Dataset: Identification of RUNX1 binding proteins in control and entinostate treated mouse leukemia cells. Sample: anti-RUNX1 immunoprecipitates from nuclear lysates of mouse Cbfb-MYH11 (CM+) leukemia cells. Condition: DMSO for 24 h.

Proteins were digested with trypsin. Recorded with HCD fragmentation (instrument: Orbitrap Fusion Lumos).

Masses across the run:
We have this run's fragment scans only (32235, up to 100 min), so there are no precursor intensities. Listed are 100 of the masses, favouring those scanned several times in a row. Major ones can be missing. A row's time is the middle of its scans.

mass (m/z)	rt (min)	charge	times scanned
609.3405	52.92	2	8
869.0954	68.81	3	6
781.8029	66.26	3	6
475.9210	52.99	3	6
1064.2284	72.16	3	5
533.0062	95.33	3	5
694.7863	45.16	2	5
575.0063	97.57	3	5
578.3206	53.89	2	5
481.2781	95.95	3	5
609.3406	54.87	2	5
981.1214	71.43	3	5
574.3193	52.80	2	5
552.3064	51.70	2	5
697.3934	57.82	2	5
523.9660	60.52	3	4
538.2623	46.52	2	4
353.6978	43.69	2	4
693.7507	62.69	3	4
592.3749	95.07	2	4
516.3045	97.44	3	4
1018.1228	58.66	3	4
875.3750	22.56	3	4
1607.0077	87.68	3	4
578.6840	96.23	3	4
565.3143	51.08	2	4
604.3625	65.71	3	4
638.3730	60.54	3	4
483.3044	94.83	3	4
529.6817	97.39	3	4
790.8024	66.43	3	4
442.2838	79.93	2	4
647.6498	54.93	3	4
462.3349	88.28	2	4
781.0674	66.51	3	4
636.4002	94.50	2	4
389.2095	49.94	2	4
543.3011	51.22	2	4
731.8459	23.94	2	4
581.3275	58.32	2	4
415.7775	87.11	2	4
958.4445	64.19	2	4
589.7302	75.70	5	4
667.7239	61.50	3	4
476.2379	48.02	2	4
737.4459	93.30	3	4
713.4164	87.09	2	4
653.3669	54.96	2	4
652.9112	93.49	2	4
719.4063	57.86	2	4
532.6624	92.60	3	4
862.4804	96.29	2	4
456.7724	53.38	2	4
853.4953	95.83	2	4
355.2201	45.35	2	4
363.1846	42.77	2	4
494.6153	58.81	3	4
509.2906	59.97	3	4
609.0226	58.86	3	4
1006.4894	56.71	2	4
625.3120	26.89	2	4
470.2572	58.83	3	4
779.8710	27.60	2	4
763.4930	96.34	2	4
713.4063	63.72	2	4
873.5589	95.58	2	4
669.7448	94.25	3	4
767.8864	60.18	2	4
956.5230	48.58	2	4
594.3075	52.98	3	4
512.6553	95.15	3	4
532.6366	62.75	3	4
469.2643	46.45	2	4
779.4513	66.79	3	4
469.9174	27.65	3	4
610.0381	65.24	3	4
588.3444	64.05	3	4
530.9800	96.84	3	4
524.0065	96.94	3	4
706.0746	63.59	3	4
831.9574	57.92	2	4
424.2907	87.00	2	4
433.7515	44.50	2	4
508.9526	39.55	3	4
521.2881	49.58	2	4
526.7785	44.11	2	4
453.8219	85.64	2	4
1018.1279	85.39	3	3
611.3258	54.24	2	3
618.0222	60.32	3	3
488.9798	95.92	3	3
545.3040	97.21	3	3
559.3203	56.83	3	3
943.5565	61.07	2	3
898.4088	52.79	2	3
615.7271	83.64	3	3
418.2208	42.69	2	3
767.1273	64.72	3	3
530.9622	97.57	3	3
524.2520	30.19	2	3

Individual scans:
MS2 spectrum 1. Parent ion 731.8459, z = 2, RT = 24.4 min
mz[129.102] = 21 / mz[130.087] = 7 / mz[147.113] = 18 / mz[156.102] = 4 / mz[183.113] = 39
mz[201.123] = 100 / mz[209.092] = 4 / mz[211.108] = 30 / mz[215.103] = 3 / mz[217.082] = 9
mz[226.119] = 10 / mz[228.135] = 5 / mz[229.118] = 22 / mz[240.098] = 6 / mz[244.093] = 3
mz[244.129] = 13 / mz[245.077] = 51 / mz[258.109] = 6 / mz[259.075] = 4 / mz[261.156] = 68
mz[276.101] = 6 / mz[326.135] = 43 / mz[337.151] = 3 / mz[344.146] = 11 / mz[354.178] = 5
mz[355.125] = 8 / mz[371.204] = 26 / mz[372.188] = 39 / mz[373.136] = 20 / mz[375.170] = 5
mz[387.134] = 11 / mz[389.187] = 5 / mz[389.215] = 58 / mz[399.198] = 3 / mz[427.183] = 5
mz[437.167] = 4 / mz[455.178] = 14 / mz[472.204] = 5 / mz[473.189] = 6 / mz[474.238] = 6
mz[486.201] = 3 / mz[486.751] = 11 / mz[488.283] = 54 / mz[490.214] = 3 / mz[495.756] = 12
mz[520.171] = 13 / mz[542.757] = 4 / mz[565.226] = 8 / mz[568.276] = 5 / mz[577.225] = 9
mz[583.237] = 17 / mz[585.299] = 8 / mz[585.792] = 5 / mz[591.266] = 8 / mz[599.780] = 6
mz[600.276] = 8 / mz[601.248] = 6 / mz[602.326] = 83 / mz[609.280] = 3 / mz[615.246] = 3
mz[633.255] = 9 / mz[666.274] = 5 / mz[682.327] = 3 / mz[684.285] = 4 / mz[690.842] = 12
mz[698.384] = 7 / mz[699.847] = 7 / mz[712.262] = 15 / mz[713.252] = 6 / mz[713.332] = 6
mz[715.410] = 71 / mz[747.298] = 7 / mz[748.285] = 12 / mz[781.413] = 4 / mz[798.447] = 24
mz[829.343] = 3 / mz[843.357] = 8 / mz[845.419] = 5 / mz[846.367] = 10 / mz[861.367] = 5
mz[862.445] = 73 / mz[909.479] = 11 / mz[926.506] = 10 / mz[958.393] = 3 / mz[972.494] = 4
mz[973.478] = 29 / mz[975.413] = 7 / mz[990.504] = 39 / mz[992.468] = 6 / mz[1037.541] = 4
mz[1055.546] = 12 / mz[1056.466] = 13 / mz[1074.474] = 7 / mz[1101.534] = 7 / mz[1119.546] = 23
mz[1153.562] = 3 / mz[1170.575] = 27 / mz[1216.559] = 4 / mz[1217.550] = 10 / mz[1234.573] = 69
Potential peptides:
#1 EVDEQM[Oxidation]LNVQNK	0.99
Fragment assignments: a2 = 201.123, y5 = 602.326, y7 = 862.445, y6 = 715.410, y10 = 1234.573, y2 = 261.156, y3 = 389.215, y4 = 488.283, int DE = 245.077, b3-H2O = 326.135, y3-NH3 = 372.188, y8 = 990.504, b2-H2O = 211.108, y8-NH3 = 973.478, y10-CH4SO = 1170.575, y3-H2O = 371.204, y7-CH4SO = 798.447, y9 = 1119.546, b2 = 229.118, y1-H2O = 129.102, int DEQ = 373.136, y1 = 147.113, b5-H2O = 583.237, b4-H2O = 455.178, b9-H2O = 1056.466, int DEQM[Oxidation] = 520.171, y2-NH3 = 244.129, b6 = 748.285, y8++ = 495.756, y9-CH4SO = 1055.546, b3 = 344.146, y10-NH3 = 1217.550, y8-CH4SO = 926.506, int DE-CO = 217.082, b7-H2O = 843.357, int DEQ-H2O = 355.125, y5-NH3 = 585.299, y1-NH3 = 130.087, precursor-CH4SO++ = 699.847, b9 = 1074.474, y9-H2O = 1101.534, y6-NH3 = 698.384, b8 = 975.413, int EQ-H2O = 240.098, b5 = 601.248, int EQ = 258.109, int QM[Oxidation] = 276.101, int M[Oxidation]LNV = 474.238, b4 = 473.189, b7 = 861.367, y7-NH3 = 845.419, int M[Oxidation]LN = 375.170, int VDEQ = 472.204, int LN = 228.135, int QM[Oxidation]L = 389.187, b6-CH4SO = 684.285, y10-H2O = 1216.559, y10-NH3++ = 609.280, int VD = 215.103

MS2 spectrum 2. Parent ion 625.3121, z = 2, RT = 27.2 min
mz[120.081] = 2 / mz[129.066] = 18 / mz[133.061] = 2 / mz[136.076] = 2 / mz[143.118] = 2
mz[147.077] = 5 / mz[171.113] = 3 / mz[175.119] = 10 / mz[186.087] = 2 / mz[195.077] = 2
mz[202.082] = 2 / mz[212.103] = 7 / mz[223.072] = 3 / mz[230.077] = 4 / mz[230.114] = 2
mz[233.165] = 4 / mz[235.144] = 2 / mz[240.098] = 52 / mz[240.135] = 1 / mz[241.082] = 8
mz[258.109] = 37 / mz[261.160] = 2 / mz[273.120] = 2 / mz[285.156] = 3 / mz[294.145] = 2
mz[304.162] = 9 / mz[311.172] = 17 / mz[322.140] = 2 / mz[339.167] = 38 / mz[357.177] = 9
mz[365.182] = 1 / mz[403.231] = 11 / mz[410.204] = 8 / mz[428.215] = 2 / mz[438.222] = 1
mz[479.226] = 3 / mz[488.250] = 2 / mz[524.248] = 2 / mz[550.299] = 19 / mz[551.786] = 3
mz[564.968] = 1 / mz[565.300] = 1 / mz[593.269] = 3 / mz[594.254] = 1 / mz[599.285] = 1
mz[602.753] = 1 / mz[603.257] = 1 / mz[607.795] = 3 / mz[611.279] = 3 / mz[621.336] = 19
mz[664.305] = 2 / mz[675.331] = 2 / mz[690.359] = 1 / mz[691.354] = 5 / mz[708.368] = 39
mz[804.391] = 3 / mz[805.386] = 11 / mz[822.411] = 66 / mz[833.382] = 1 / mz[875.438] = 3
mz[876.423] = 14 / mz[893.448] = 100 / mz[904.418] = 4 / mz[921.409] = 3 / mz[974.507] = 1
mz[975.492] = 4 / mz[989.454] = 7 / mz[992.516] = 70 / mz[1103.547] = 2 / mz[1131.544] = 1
Potential peptides:
#1 EQVANSAFVER	0.99
Fragment assignments: y8 = 893.448, y9 = 992.516, y7 = 822.411, b2-H2O = 240.098, y6 = 708.368, b3-H2O = 339.167, b2 = 258.109, y5 = 621.336, y4 = 550.299, y5++ = 311.172, y8-NH3 = 876.423, y7-NH3 = 805.386, y3 = 403.231, y1 = 175.119, y2 = 304.162, b3 = 357.177, b2-NH3 = 241.082, b4-H2O = 410.204, y9-NH3 = 975.492, int VAN = 285.156, b6-H2O = 611.279, int VA = 171.113, y10-H2O++ = 551.786, y8-H2O = 875.438, int VA-CO = 143.118, b5-H2O = 524.248, a2 = 230.114, b4 = 428.215, int AN = 186.087, y10-NH3 = 1103.547, y9-NH3++ = 488.250, imm(F) = 120.081, int ANS = 273.120, int NS = 202.082, y6-H2O = 690.359, y8-H2O++ = 438.222, y9-H2O = 974.507

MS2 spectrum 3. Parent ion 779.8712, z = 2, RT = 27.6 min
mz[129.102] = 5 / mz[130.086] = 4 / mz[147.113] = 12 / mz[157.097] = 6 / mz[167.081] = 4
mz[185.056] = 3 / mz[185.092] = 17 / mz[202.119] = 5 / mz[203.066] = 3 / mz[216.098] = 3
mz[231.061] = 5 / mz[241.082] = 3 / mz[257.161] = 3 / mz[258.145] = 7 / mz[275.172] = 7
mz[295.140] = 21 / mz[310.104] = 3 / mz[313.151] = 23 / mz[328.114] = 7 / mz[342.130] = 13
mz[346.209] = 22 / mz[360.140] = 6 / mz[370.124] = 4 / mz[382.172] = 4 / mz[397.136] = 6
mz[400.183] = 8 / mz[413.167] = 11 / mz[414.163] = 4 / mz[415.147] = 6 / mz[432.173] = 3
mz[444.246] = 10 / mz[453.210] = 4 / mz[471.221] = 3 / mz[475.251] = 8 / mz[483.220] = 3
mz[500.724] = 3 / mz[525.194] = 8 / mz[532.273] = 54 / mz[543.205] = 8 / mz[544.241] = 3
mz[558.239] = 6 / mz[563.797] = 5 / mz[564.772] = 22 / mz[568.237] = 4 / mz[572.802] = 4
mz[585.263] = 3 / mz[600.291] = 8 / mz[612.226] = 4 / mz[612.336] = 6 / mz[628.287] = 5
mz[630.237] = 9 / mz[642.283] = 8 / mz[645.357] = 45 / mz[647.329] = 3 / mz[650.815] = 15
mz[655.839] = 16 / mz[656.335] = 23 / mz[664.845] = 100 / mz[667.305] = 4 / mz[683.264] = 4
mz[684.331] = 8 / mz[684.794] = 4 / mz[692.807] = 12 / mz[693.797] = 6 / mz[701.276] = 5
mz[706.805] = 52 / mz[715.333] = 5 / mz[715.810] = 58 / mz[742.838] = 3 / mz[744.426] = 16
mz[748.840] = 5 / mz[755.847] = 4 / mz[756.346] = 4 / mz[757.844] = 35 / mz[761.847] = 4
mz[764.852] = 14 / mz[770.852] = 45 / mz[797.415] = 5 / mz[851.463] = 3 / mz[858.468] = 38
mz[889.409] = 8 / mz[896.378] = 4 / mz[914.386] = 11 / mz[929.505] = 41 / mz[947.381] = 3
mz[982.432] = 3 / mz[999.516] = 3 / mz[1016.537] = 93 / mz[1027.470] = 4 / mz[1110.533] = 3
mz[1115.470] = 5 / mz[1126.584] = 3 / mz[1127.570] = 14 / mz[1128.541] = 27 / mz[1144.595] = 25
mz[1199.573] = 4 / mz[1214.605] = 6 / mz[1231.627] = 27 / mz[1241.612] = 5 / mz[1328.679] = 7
Potential peptides:
#1 DDPSQSANVLGEAQK	0.99
Fragment assignments: y13++ = 664.845, y10 = 1016.537, y5 = 532.273, y6 = 645.357, y9 = 929.505, y8 = 858.468, y12 = 1231.627, y11 = 1144.595, y13-NH3++ = 656.335, int PSQ = 313.151, y3 = 346.209, int PSQ-H2O = 295.140, int PS = 185.092, y7 = 744.426, y13-H2O++ = 655.839, y11-NH3 = 1127.570, y1 = 147.113, b9 = 914.386, b6 = 630.237, b5-H2O = 525.194, int PSQS = 400.183, b5 = 543.205, y4 = 475.251, y2 = 275.172, y2-NH3 = 258.145, y13 = 1328.679, b3 = 328.114, b4 = 415.147, y12-NH3 = 1214.605, int PS-CO = 157.097, b4-H2O = 397.136, b2 = 231.061, b7 = 701.276, y11-H2O++ = 563.797, y1-H2O = 129.102, b7-H2O = 683.264, b10 = 1027.470, y1-NH3 = 130.086, int PS-H2O = 167.081, b6-H2O = 612.226, y11++ = 572.802, b9-H2O = 896.378, int PSQSAN = 585.263, int SQ = 216.098, y11-H2O = 1126.584, y2-H2O = 257.161, a2 = 203.066, y10-NH3 = 999.516, int PSQSA = 471.221, b3-H2O = 310.104

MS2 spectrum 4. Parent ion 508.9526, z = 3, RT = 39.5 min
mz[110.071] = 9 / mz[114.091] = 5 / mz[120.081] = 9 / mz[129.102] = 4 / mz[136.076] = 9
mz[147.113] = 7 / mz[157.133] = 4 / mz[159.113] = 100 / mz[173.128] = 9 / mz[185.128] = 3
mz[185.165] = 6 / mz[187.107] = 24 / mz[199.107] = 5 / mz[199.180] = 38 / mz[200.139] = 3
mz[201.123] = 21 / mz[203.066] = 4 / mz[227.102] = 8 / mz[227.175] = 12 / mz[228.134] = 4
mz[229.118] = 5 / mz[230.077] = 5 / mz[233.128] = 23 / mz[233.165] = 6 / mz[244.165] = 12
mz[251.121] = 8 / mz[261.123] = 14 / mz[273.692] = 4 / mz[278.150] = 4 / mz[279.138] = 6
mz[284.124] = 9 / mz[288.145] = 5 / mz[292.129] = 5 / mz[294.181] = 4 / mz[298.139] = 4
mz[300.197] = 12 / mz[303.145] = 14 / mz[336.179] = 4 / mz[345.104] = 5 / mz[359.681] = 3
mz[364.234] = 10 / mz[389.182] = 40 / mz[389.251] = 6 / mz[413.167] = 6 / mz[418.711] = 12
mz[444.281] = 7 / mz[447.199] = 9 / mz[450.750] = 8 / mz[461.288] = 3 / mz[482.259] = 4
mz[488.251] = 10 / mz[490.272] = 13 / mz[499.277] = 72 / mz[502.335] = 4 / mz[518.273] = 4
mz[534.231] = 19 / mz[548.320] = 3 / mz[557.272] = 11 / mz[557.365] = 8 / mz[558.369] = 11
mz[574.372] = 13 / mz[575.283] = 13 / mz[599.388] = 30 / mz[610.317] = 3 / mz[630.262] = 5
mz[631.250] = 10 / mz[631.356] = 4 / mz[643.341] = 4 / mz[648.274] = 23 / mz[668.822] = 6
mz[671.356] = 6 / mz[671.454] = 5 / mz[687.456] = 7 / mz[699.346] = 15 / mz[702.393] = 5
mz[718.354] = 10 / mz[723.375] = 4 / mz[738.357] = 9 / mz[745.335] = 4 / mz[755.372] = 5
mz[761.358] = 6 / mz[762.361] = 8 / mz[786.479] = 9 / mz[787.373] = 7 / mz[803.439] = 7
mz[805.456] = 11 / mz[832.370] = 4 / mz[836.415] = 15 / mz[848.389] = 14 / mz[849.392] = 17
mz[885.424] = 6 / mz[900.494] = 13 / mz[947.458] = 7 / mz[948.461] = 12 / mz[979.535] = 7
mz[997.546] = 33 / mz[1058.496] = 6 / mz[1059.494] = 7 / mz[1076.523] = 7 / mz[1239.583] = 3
Potential peptides:
#1 LLDSVPPTAISHFK	0.99
Fragment assignments: y9++ = 499.277, a2 = 199.180, y9 = 997.546, y8 = 900.494, y9-H2O++ = 490.272, b2 = 227.175, imm(H) = 110.071, imm(F) = 120.081, y8++ = 450.750, y9-H2O = 979.535, y7 = 803.439, y1 = 147.113, y6 = 702.393, y4 = 518.273, y1-H2O = 129.102, y2 = 294.181, y5 = 631.356

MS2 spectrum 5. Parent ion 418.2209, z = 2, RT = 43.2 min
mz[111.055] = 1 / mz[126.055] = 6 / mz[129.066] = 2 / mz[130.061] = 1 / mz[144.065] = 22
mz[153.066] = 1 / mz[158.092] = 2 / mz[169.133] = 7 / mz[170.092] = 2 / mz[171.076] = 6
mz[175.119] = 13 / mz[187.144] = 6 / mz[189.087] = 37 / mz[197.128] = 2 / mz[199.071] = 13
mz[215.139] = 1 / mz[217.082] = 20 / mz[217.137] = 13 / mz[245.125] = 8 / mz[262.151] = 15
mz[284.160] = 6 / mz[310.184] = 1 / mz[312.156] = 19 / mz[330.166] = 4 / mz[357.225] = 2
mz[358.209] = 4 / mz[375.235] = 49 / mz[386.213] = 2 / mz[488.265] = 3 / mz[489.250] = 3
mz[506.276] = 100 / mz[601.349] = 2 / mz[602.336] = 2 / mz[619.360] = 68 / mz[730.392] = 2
Potential peptides:
#1 DTLMISR	0.99
Fragment assignments: y4 = 506.276, y5 = 619.360, y3 = 375.235, a2 = 189.087, b2 = 217.082, b3-H2O = 312.156, y2 = 262.151, b2-H2O = 199.071, y1 = 175.119, y2-NH3 = 245.125, int TL-CO = 187.144, y3-NH3 = 358.209, b3 = 330.166, y4-H2O = 488.265, y4-NH3 = 489.250, y1-NH3 = 158.092, y3-H2O = 357.225, int TL-H2O = 197.128, y5-H2O = 601.349, y5-NH3 = 602.336, int TL = 215.139, y5++ = 310.184

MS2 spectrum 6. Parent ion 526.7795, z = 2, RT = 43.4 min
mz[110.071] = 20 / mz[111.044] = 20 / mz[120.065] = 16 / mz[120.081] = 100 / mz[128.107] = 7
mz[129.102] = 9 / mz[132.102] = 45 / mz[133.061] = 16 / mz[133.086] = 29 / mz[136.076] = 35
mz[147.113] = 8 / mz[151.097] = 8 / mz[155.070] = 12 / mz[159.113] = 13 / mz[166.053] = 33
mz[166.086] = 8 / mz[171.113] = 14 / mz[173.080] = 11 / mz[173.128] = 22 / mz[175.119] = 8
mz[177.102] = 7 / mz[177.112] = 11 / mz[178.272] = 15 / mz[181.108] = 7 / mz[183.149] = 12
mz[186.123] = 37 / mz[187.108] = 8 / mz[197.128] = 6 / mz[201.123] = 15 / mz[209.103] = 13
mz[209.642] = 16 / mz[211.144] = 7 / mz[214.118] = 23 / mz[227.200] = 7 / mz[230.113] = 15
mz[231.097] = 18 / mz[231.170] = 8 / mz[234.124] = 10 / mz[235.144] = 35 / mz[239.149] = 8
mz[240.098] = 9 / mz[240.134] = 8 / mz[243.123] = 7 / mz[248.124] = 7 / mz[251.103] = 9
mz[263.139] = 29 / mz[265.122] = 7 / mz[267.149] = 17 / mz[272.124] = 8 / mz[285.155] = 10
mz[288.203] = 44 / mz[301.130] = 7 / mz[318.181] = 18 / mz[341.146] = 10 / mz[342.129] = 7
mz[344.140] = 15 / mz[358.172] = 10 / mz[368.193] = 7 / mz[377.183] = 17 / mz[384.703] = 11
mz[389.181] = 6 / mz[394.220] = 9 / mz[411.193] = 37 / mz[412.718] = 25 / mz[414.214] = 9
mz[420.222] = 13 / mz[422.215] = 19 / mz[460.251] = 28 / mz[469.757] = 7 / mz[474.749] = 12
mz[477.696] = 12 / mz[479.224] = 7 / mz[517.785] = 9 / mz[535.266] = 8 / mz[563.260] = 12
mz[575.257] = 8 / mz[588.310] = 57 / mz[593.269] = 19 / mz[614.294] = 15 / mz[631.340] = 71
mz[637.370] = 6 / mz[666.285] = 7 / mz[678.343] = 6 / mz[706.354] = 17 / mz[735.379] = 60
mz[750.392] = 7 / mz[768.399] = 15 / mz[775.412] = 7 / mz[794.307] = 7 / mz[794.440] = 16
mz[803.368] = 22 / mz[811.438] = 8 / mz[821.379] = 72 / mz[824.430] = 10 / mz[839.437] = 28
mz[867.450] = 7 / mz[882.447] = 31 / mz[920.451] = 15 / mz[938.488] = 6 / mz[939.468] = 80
Potential peptides:
#1 IGFFQGDIR	0.99
Fragment assignments: imm(F) = 120.081, y8 = 939.468, y6 = 735.379, y5 = 588.310, y2 = 288.203, y7 = 882.447, y4 = 460.251, b3 = 318.181, b2 = 171.113, y1 = 175.119, y6++ = 368.193

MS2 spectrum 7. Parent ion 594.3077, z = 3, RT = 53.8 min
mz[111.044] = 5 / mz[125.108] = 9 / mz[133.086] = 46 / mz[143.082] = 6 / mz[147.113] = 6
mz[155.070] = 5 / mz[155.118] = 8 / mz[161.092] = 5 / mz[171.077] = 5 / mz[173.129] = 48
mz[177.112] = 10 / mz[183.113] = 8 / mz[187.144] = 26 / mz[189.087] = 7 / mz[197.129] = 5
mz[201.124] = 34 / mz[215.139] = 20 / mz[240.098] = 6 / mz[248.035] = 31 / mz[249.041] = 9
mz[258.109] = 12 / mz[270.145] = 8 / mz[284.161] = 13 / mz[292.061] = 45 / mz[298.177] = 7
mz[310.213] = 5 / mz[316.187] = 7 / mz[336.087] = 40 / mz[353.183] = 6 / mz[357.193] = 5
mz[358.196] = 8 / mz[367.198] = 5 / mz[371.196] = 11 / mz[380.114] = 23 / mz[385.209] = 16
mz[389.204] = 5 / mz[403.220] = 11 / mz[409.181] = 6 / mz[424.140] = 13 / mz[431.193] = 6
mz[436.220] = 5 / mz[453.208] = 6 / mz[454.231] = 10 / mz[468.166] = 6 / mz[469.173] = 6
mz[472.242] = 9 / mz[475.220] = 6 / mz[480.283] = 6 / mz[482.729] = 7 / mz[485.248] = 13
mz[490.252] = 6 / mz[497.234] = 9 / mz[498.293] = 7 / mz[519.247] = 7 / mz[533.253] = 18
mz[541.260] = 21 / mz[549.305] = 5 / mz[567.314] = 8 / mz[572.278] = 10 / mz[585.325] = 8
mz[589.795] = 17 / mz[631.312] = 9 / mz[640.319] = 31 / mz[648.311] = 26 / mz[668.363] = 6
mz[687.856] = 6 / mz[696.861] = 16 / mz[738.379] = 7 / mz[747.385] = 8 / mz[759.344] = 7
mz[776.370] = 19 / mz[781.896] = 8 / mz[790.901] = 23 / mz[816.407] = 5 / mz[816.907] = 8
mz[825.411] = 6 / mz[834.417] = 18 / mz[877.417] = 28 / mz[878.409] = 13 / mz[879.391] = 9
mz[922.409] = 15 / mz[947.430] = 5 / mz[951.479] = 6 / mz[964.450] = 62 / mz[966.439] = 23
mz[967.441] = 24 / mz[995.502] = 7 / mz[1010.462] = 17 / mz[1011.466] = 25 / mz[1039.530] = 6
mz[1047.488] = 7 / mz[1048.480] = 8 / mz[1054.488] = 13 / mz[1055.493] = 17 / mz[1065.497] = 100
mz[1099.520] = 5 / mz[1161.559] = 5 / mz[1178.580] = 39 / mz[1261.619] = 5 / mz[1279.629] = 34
Potential peptides:
#1 LSSTLTLTSTQYNSHK	0.99
Fragment assignments: y9 = 1065.497, y8 = 964.450, a2 = 173.129, y10 = 1178.580, b2 = 201.124, y11 = 1279.629, y11++ = 640.319, y7 = 877.417, y5 = 648.311, int TL-CO = 187.144, y14++ = 790.901, int TL = 215.139, y6 = 776.370, y15++ = 834.417, y9++ = 533.253, y10++ = 589.795, y12++ = 696.861, y4 = 485.248, b4-H2O = 371.196, int STLT = 403.220, y11-H2O++ = 631.312, y13++ = 747.385, b3-H2O = 270.145, y9-NH3 = 1048.480, b2-H2O = 183.113, y14-H2O++ = 781.896, b6-H2O = 585.325, y13-H2O++ = 738.379, y9-H2O = 1047.488, int TLT = 316.187, int TLT-H2O = 298.177, int ST = 189.087, y6-NH3 = 759.344, y8++ = 482.729, y15-H2O++ = 825.411, y1 = 147.113, y12-H2O++ = 687.856, int ST-H2O = 171.077, y8-NH3 = 947.430, int ST-CO = 161.092, int TL-H2O = 197.129, b4 = 389.204, y11-H2O = 1261.619, y10-NH3 = 1161.559

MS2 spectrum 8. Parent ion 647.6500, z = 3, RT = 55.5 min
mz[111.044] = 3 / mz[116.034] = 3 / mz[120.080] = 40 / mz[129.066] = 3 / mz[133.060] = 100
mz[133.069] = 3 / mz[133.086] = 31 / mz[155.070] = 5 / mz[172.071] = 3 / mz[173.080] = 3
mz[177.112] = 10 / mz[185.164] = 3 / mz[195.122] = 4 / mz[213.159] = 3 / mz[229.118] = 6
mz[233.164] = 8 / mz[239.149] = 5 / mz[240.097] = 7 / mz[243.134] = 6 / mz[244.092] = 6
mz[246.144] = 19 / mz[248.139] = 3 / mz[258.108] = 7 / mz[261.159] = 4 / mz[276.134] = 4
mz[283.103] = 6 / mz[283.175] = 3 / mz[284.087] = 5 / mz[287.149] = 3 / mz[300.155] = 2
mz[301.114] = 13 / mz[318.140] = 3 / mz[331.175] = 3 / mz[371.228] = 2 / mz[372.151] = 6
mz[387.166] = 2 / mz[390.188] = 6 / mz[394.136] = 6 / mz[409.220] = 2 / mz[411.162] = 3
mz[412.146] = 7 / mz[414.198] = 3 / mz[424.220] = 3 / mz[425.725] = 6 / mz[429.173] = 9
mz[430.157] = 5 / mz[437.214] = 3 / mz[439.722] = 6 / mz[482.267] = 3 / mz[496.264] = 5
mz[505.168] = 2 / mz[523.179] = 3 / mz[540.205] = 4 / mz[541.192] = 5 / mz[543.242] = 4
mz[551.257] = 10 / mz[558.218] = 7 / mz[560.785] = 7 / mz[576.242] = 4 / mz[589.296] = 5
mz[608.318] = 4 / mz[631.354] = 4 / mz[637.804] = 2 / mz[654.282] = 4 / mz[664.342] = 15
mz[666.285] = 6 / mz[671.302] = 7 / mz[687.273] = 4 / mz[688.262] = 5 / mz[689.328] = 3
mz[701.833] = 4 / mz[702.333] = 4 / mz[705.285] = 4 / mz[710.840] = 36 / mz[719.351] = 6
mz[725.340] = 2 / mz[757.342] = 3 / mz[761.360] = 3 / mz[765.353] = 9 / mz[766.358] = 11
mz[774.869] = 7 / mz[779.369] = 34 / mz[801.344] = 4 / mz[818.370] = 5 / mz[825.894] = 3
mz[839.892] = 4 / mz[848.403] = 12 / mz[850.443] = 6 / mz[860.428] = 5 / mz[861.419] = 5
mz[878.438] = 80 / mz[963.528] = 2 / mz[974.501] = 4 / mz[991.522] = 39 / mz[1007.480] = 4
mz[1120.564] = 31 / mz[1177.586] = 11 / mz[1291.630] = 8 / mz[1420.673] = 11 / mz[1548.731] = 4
Potential peptides:
#1 LGEHNIDVLEGNEQFIN	0.99
Fragment assignments: y1 = 133.060, b8 = 878.438, imm(F) = 120.080, b9 = 991.522, b13++ = 710.840, b7 = 779.369, b10 = 1120.564, y2 = 246.144, b6 = 664.342, int EGN = 301.114, b15++ = 848.403, b14-NH3++ = 766.358, b13 = 1420.673, b11 = 1177.586, b5 = 551.257, int GNEQ = 429.173, int FI-CO = 233.164, b12 = 1291.630, b14++ = 774.869, int EQ = 258.108, int EQ-H2O = 240.097, b10++ = 560.785, int LE = 243.134, a8 = 850.443, int NEQ = 372.151, int EGN-H2O = 283.103, b8++ = 439.722, int NE = 244.092, b7++ = 390.188, y2-NH3 = 229.118, b8-NH3 = 861.419, int EGNE = 430.157, b11++ = 589.296, b8-H2O = 860.428, b9++ = 496.264, int FI = 261.159, b13-NH3++ = 702.333, b13-H2O++ = 701.833, b14 = 1548.731, b15-NH3++ = 839.892, b5++ = 276.134, b9-NH3 = 974.501, int VL-CO = 185.164, int VL = 213.159, int LEGN = 414.198, b4 = 437.214, int GN = 172.071, b7-H2O = 761.360, y1-NH3 = 116.034, b3 = 300.155, b12-NH3++ = 637.804, a9 = 963.528, a4 = 409.220

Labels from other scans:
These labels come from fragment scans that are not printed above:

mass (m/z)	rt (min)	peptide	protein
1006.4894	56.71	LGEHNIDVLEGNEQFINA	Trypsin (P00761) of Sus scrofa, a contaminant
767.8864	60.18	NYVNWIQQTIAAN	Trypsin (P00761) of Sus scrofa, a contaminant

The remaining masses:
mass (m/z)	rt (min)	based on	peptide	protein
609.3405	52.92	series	probably an ethoxylated polymer, one of a series 44.026 Da apart in neutral mass	-
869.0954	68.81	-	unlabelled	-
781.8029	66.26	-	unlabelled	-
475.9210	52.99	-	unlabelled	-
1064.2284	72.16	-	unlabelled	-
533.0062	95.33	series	probably an ethoxylated polymer, one of a series 44.026 Da apart in neutral mass	-
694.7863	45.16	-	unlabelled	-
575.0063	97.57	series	probably an ethoxylated polymer, one of a series 44.026 Da apart in neutral mass	-
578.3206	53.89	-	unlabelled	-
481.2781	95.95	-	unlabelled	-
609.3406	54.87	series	probably an ethoxylated polymer, one of a series 44.026 Da apart in neutral mass	-
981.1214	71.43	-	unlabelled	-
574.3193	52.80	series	probably an ethoxylated polymer, one of a series 44.026 Da apart in neutral mass	-
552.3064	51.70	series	probably an ethoxylated polymer, one of a series 44.026 Da apart in neutral mass	-
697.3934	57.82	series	probably an ethoxylated polymer, one of a series 44.026 Da apart in neutral mass	-
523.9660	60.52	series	probably an ethoxylated polymer, one of a series 44.026 Da apart in neutral mass	-
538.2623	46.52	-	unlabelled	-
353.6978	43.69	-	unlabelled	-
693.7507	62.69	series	probably an ethoxylated polymer, one of a series 44.026 Da apart in neutral mass	-
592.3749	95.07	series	probably an ethoxylated polymer, one of a series 44.026 Da apart in neutral mass	-
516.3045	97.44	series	probably an ethoxylated polymer, one of a series 44.026 Da apart in neutral mass	-
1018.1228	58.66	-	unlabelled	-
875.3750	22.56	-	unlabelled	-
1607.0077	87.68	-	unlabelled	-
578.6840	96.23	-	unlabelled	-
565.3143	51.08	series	probably an ethoxylated polymer, one of a series 44.026 Da apart in neutral mass	-
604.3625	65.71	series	probably an ethoxylated polymer, one of a series 44.026 Da apart in neutral mass	-
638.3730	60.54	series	probably an ethoxylated polymer, one of a series 44.026 Da apart in neutral mass	-
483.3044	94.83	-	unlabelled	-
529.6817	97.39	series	probably an ethoxylated polymer, one of a series 44.026 Da apart in neutral mass	-
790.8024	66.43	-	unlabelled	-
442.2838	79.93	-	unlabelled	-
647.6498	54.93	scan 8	LGEHNIDVLEGNEQFIN	Trypsin (P00761) of Sus scrofa, a contaminant
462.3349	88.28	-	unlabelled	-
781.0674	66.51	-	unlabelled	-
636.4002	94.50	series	probably an ethoxylated polymer, one of a series 44.026 Da apart in neutral mass	-
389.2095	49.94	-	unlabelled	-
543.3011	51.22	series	probably an ethoxylated polymer, one of a series 44.026 Da apart in neutral mass	-
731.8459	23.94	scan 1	EVDEQM[Oxidation]LNVQNK	Tubb5 (or a close relative)
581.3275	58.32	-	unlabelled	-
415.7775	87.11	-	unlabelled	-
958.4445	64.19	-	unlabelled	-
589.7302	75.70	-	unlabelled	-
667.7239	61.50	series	probably an ethoxylated polymer, one of a series 44.026 Da apart in neutral mass	-
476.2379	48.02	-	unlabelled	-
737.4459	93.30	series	probably an ethoxylated polymer, one of a series 44.026 Da apart in neutral mass	-
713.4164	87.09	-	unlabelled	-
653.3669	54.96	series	probably an ethoxylated polymer, one of a series 44.026 Da apart in neutral mass	-
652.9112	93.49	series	probably an ethoxylated polymer, one of a series 44.026 Da apart in neutral mass	-
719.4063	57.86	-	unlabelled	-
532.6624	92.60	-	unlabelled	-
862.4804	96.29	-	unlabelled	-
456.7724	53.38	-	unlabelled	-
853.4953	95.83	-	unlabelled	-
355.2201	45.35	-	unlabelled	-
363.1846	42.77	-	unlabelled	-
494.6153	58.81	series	probably an ethoxylated polymer, one of a series 44.026 Da apart in neutral mass	-
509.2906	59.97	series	probably an ethoxylated polymer, one of a series 44.026 Da apart in neutral mass	-
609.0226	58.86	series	probably an ethoxylated polymer, one of a series 44.026 Da apart in neutral mass	-
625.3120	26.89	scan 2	EQVANSAFVER	Hsp90ab1
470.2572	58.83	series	probably an ethoxylated polymer, one of a series 44.026 Da apart in neutral mass	-
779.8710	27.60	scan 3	DDPSQSANVLGEAQK	spa of Staphylococcus aureus, a contaminant
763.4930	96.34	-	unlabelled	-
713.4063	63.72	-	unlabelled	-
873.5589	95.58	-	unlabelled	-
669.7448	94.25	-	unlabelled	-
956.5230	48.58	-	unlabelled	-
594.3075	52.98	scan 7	LSSTLTLTSTQYNSHK	-
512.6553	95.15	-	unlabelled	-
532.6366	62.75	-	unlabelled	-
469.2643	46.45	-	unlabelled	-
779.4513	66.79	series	probably an ethoxylated polymer, one of a series 44.026 Da apart in neutral mass	-
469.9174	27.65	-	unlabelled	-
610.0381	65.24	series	probably an ethoxylated polymer, one of a series 44.026 Da apart in neutral mass	-
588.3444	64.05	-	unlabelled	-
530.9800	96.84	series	probably an ethoxylated polymer, one of a series 44.026 Da apart in neutral mass	-
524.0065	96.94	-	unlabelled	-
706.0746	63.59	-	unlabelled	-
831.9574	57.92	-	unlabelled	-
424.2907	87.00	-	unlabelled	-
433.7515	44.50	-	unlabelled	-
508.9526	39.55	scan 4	LLDSVPPTAISHFK	Ddx21
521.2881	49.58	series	probably an ethoxylated polymer, one of a series 44.026 Da apart in neutral mass	-
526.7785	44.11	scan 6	IGFFQGDIR	Acsl1 (or a close relative)
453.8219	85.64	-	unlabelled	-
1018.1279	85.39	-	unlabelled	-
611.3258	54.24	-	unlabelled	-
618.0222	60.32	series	probably an ethoxylated polymer, one of a series 44.026 Da apart in neutral mass	-
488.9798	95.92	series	probably an ethoxylated polymer, one of a series 44.026 Da apart in neutral mass	-
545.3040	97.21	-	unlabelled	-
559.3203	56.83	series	probably an ethoxylated polymer, one of a series 44.026 Da apart in neutral mass	-
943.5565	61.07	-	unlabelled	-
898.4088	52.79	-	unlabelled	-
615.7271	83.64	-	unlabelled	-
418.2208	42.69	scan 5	DTLMISR	-
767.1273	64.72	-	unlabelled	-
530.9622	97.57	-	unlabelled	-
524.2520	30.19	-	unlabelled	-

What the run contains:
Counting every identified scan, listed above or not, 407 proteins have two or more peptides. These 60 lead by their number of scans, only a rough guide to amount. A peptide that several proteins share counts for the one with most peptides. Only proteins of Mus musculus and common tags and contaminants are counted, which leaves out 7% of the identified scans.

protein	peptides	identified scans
Keratin, type II cytoskeletal 1 (KRT1, P04264, Homo sapiens), a common contaminant	43	110
Trypsin (P00761, Sus scrofa), a common contaminant	25	87
Keratin, type I cytoskeletal 10 (KRT10, P13645, Homo sapiens), a common contaminant	38	78
Immunoglobulin G-binding protein A (spa, P38507, Staphylococcus aureus), a common contaminant	29	63
Keratin, type I cytoskeletal 9 (KRT9, P35527, Homo sapiens), a common contaminant	23	54
Tubulin beta-5 chain (Tubb5, P99024)	22	46
Keratin, type II cytoskeletal 2 epidermal (KRT2, P35908, Homo sapiens), a common contaminant	26	38
Myb-binding protein 1A (Mybbp1a, Q7TPV4)	27	33
Eukaryotic initiation factor 4A-I (Eif4a1, P60843)	19	32
Actin, cytoplasmic 2 (Actg1, P63260) (or a close relative)	14	32
Probable ATP-dependent RNA helicase DDX5 (Ddx5, Q61656)	19	30
Tubulin alpha-1A chain (Tuba1a, P68369) (or a close relative)	21	29
Vimentin (Vim, P20152)	16	27
Heat shock protein HSP 90-beta (Hsp90ab1, P11499)	18	25
Heterogeneous nuclear ribonucleoprotein K (Hnrnpk, P61979)	14	24
Elongation factor 1-alpha 1 (Eef1a1, P10126)	13	24
Extended synaptotagmin-1 (Esyt1, Q3U7R1)	21	22
Nucleolar RNA helicase 2 (Ddx21, Q9JIK5)	15	22
Proliferation marker protein Ki-67 (Mki67, E9PVX6)	17	20
Polypyrimidine tract-binding protein 1 (Ptbp1, P17225)	14	20
Histone H2B type 1-C/E/G (H2bc4, Q6ZWY9) (or a close relative)	9	20
Cytoplasmic dynein 1 heavy chain 1 (Dync1h1, Q9JHU4)	17	18
Trifunctional enzyme subunit alpha, mitochondrial (Hadha, Q8BMS1)	14	18
ADP/ATP translocase 2 (Slc25a5, P51881)	13	18
Heat shock cognate 71 kDa protein (Hspa8, P63017)	11	18
Heterogeneous nuclear ribonucleoprotein M (Hnrnpm, Q9D0E1)	13	17
Histone H1.3 (H1-3, P43277)	9	17
Fermitin family homolog 3 (Fermt3, Q8K1B8)	13	16
Histone H2A type 1-B (H2ac4, C0HKE1) (or a close relative)	9	16
Dolichyl-diphosphooligosaccharide--protein glycosyltransferase subunit 1 (Rpn1, Q91YQ5)	14	15
Keratin, type II cytoskeletal 5 (KRT5, P13647, Homo sapiens), a common contaminant	9	15
Keratin, type I cytoskeletal 14 (KRT14, P02533, Homo sapiens), a common contaminant	9	15
AHNAK nucleoprotein (Ahnak, E9Q616)	12	13
Keratin, type II cytoskeletal 6A (KRT6A, P02538, Homo sapiens), a common contaminant	10	13
ATP-dependent RNA helicase DDX39A (Ddx39a, Q8VDW0)	9	13
trypsin (Try10, Q792Z1)	3	13
Splicing factor 3B subunit 1 (Sf3b1, Q99NB9)	12	12
Keratin, type I cytoskeletal 17 (Krt17, Q9QWL7), a common contaminant	11	12
Talin-1 (Tln1, P26039)	11	12
SWI/SNF-related matrix-associated actin-dependent regulator of chromatin subfamily A member 5 (Smarca5, Q91ZW3)	10	12
Dolichyl-diphosphooligosaccharide--protein glycosyltransferase subunit 2 (Rpn2, Q9DBG6)	10	12
Polyadenylate-binding protein 1 (Pabpc1, P29341)	11	11
Lamina-associated polypeptide 2, isoforms alpha/zeta (Tmpo, Q61033)	9	11
Delta-1-pyrroline-5-carboxylate synthase (Aldh18a1, Q9Z110)	9	11
Amino acid transporter heavy chain SLC3A2 (Slc3a2, P10852)	8	11
Calnexin (Canx, P35564)	8	11
60 kDa heat shock protein, mitochondrial (Hspd1, P63038)	8	11
ATP synthase F(1) complex catalytic subunit beta, mitochondrial (Atp5f1b, P56480)	8	11
Heterogeneous nuclear ribonucleoprotein U (Hnrnpu, Q8VEK3)	7	11
DNA topoisomerase 2-alpha (Top2a, Q01320)	10	10
Clathrin heavy chain 1 (Cltc, Q68FD5)	9	10
ATP-dependent RNA helicase DDX3X (Ddx3x, Q62167)	9	10
DNA ligase 1 (Lig1, P37913)	8	10
Nuclear pore complex protein Nup155 (Nup155, Q99P88)	7	10
Histone H1.1 (H1-1, P43275)	4	10
Pre-mRNA-processing-splicing factor 8 (Prpf8, Q99PV0)	9	9
Lamin-B1 (Lmnb1, P14733)	8	9
Importin subunit beta-1 (Kpnb1, P70168)	8	9
Poly(rC)-binding protein 1 (Pcbp1, P60335)	7	9
Stalled ribosome sensor GCN1 (Gcn1, E9PVA8)	7	9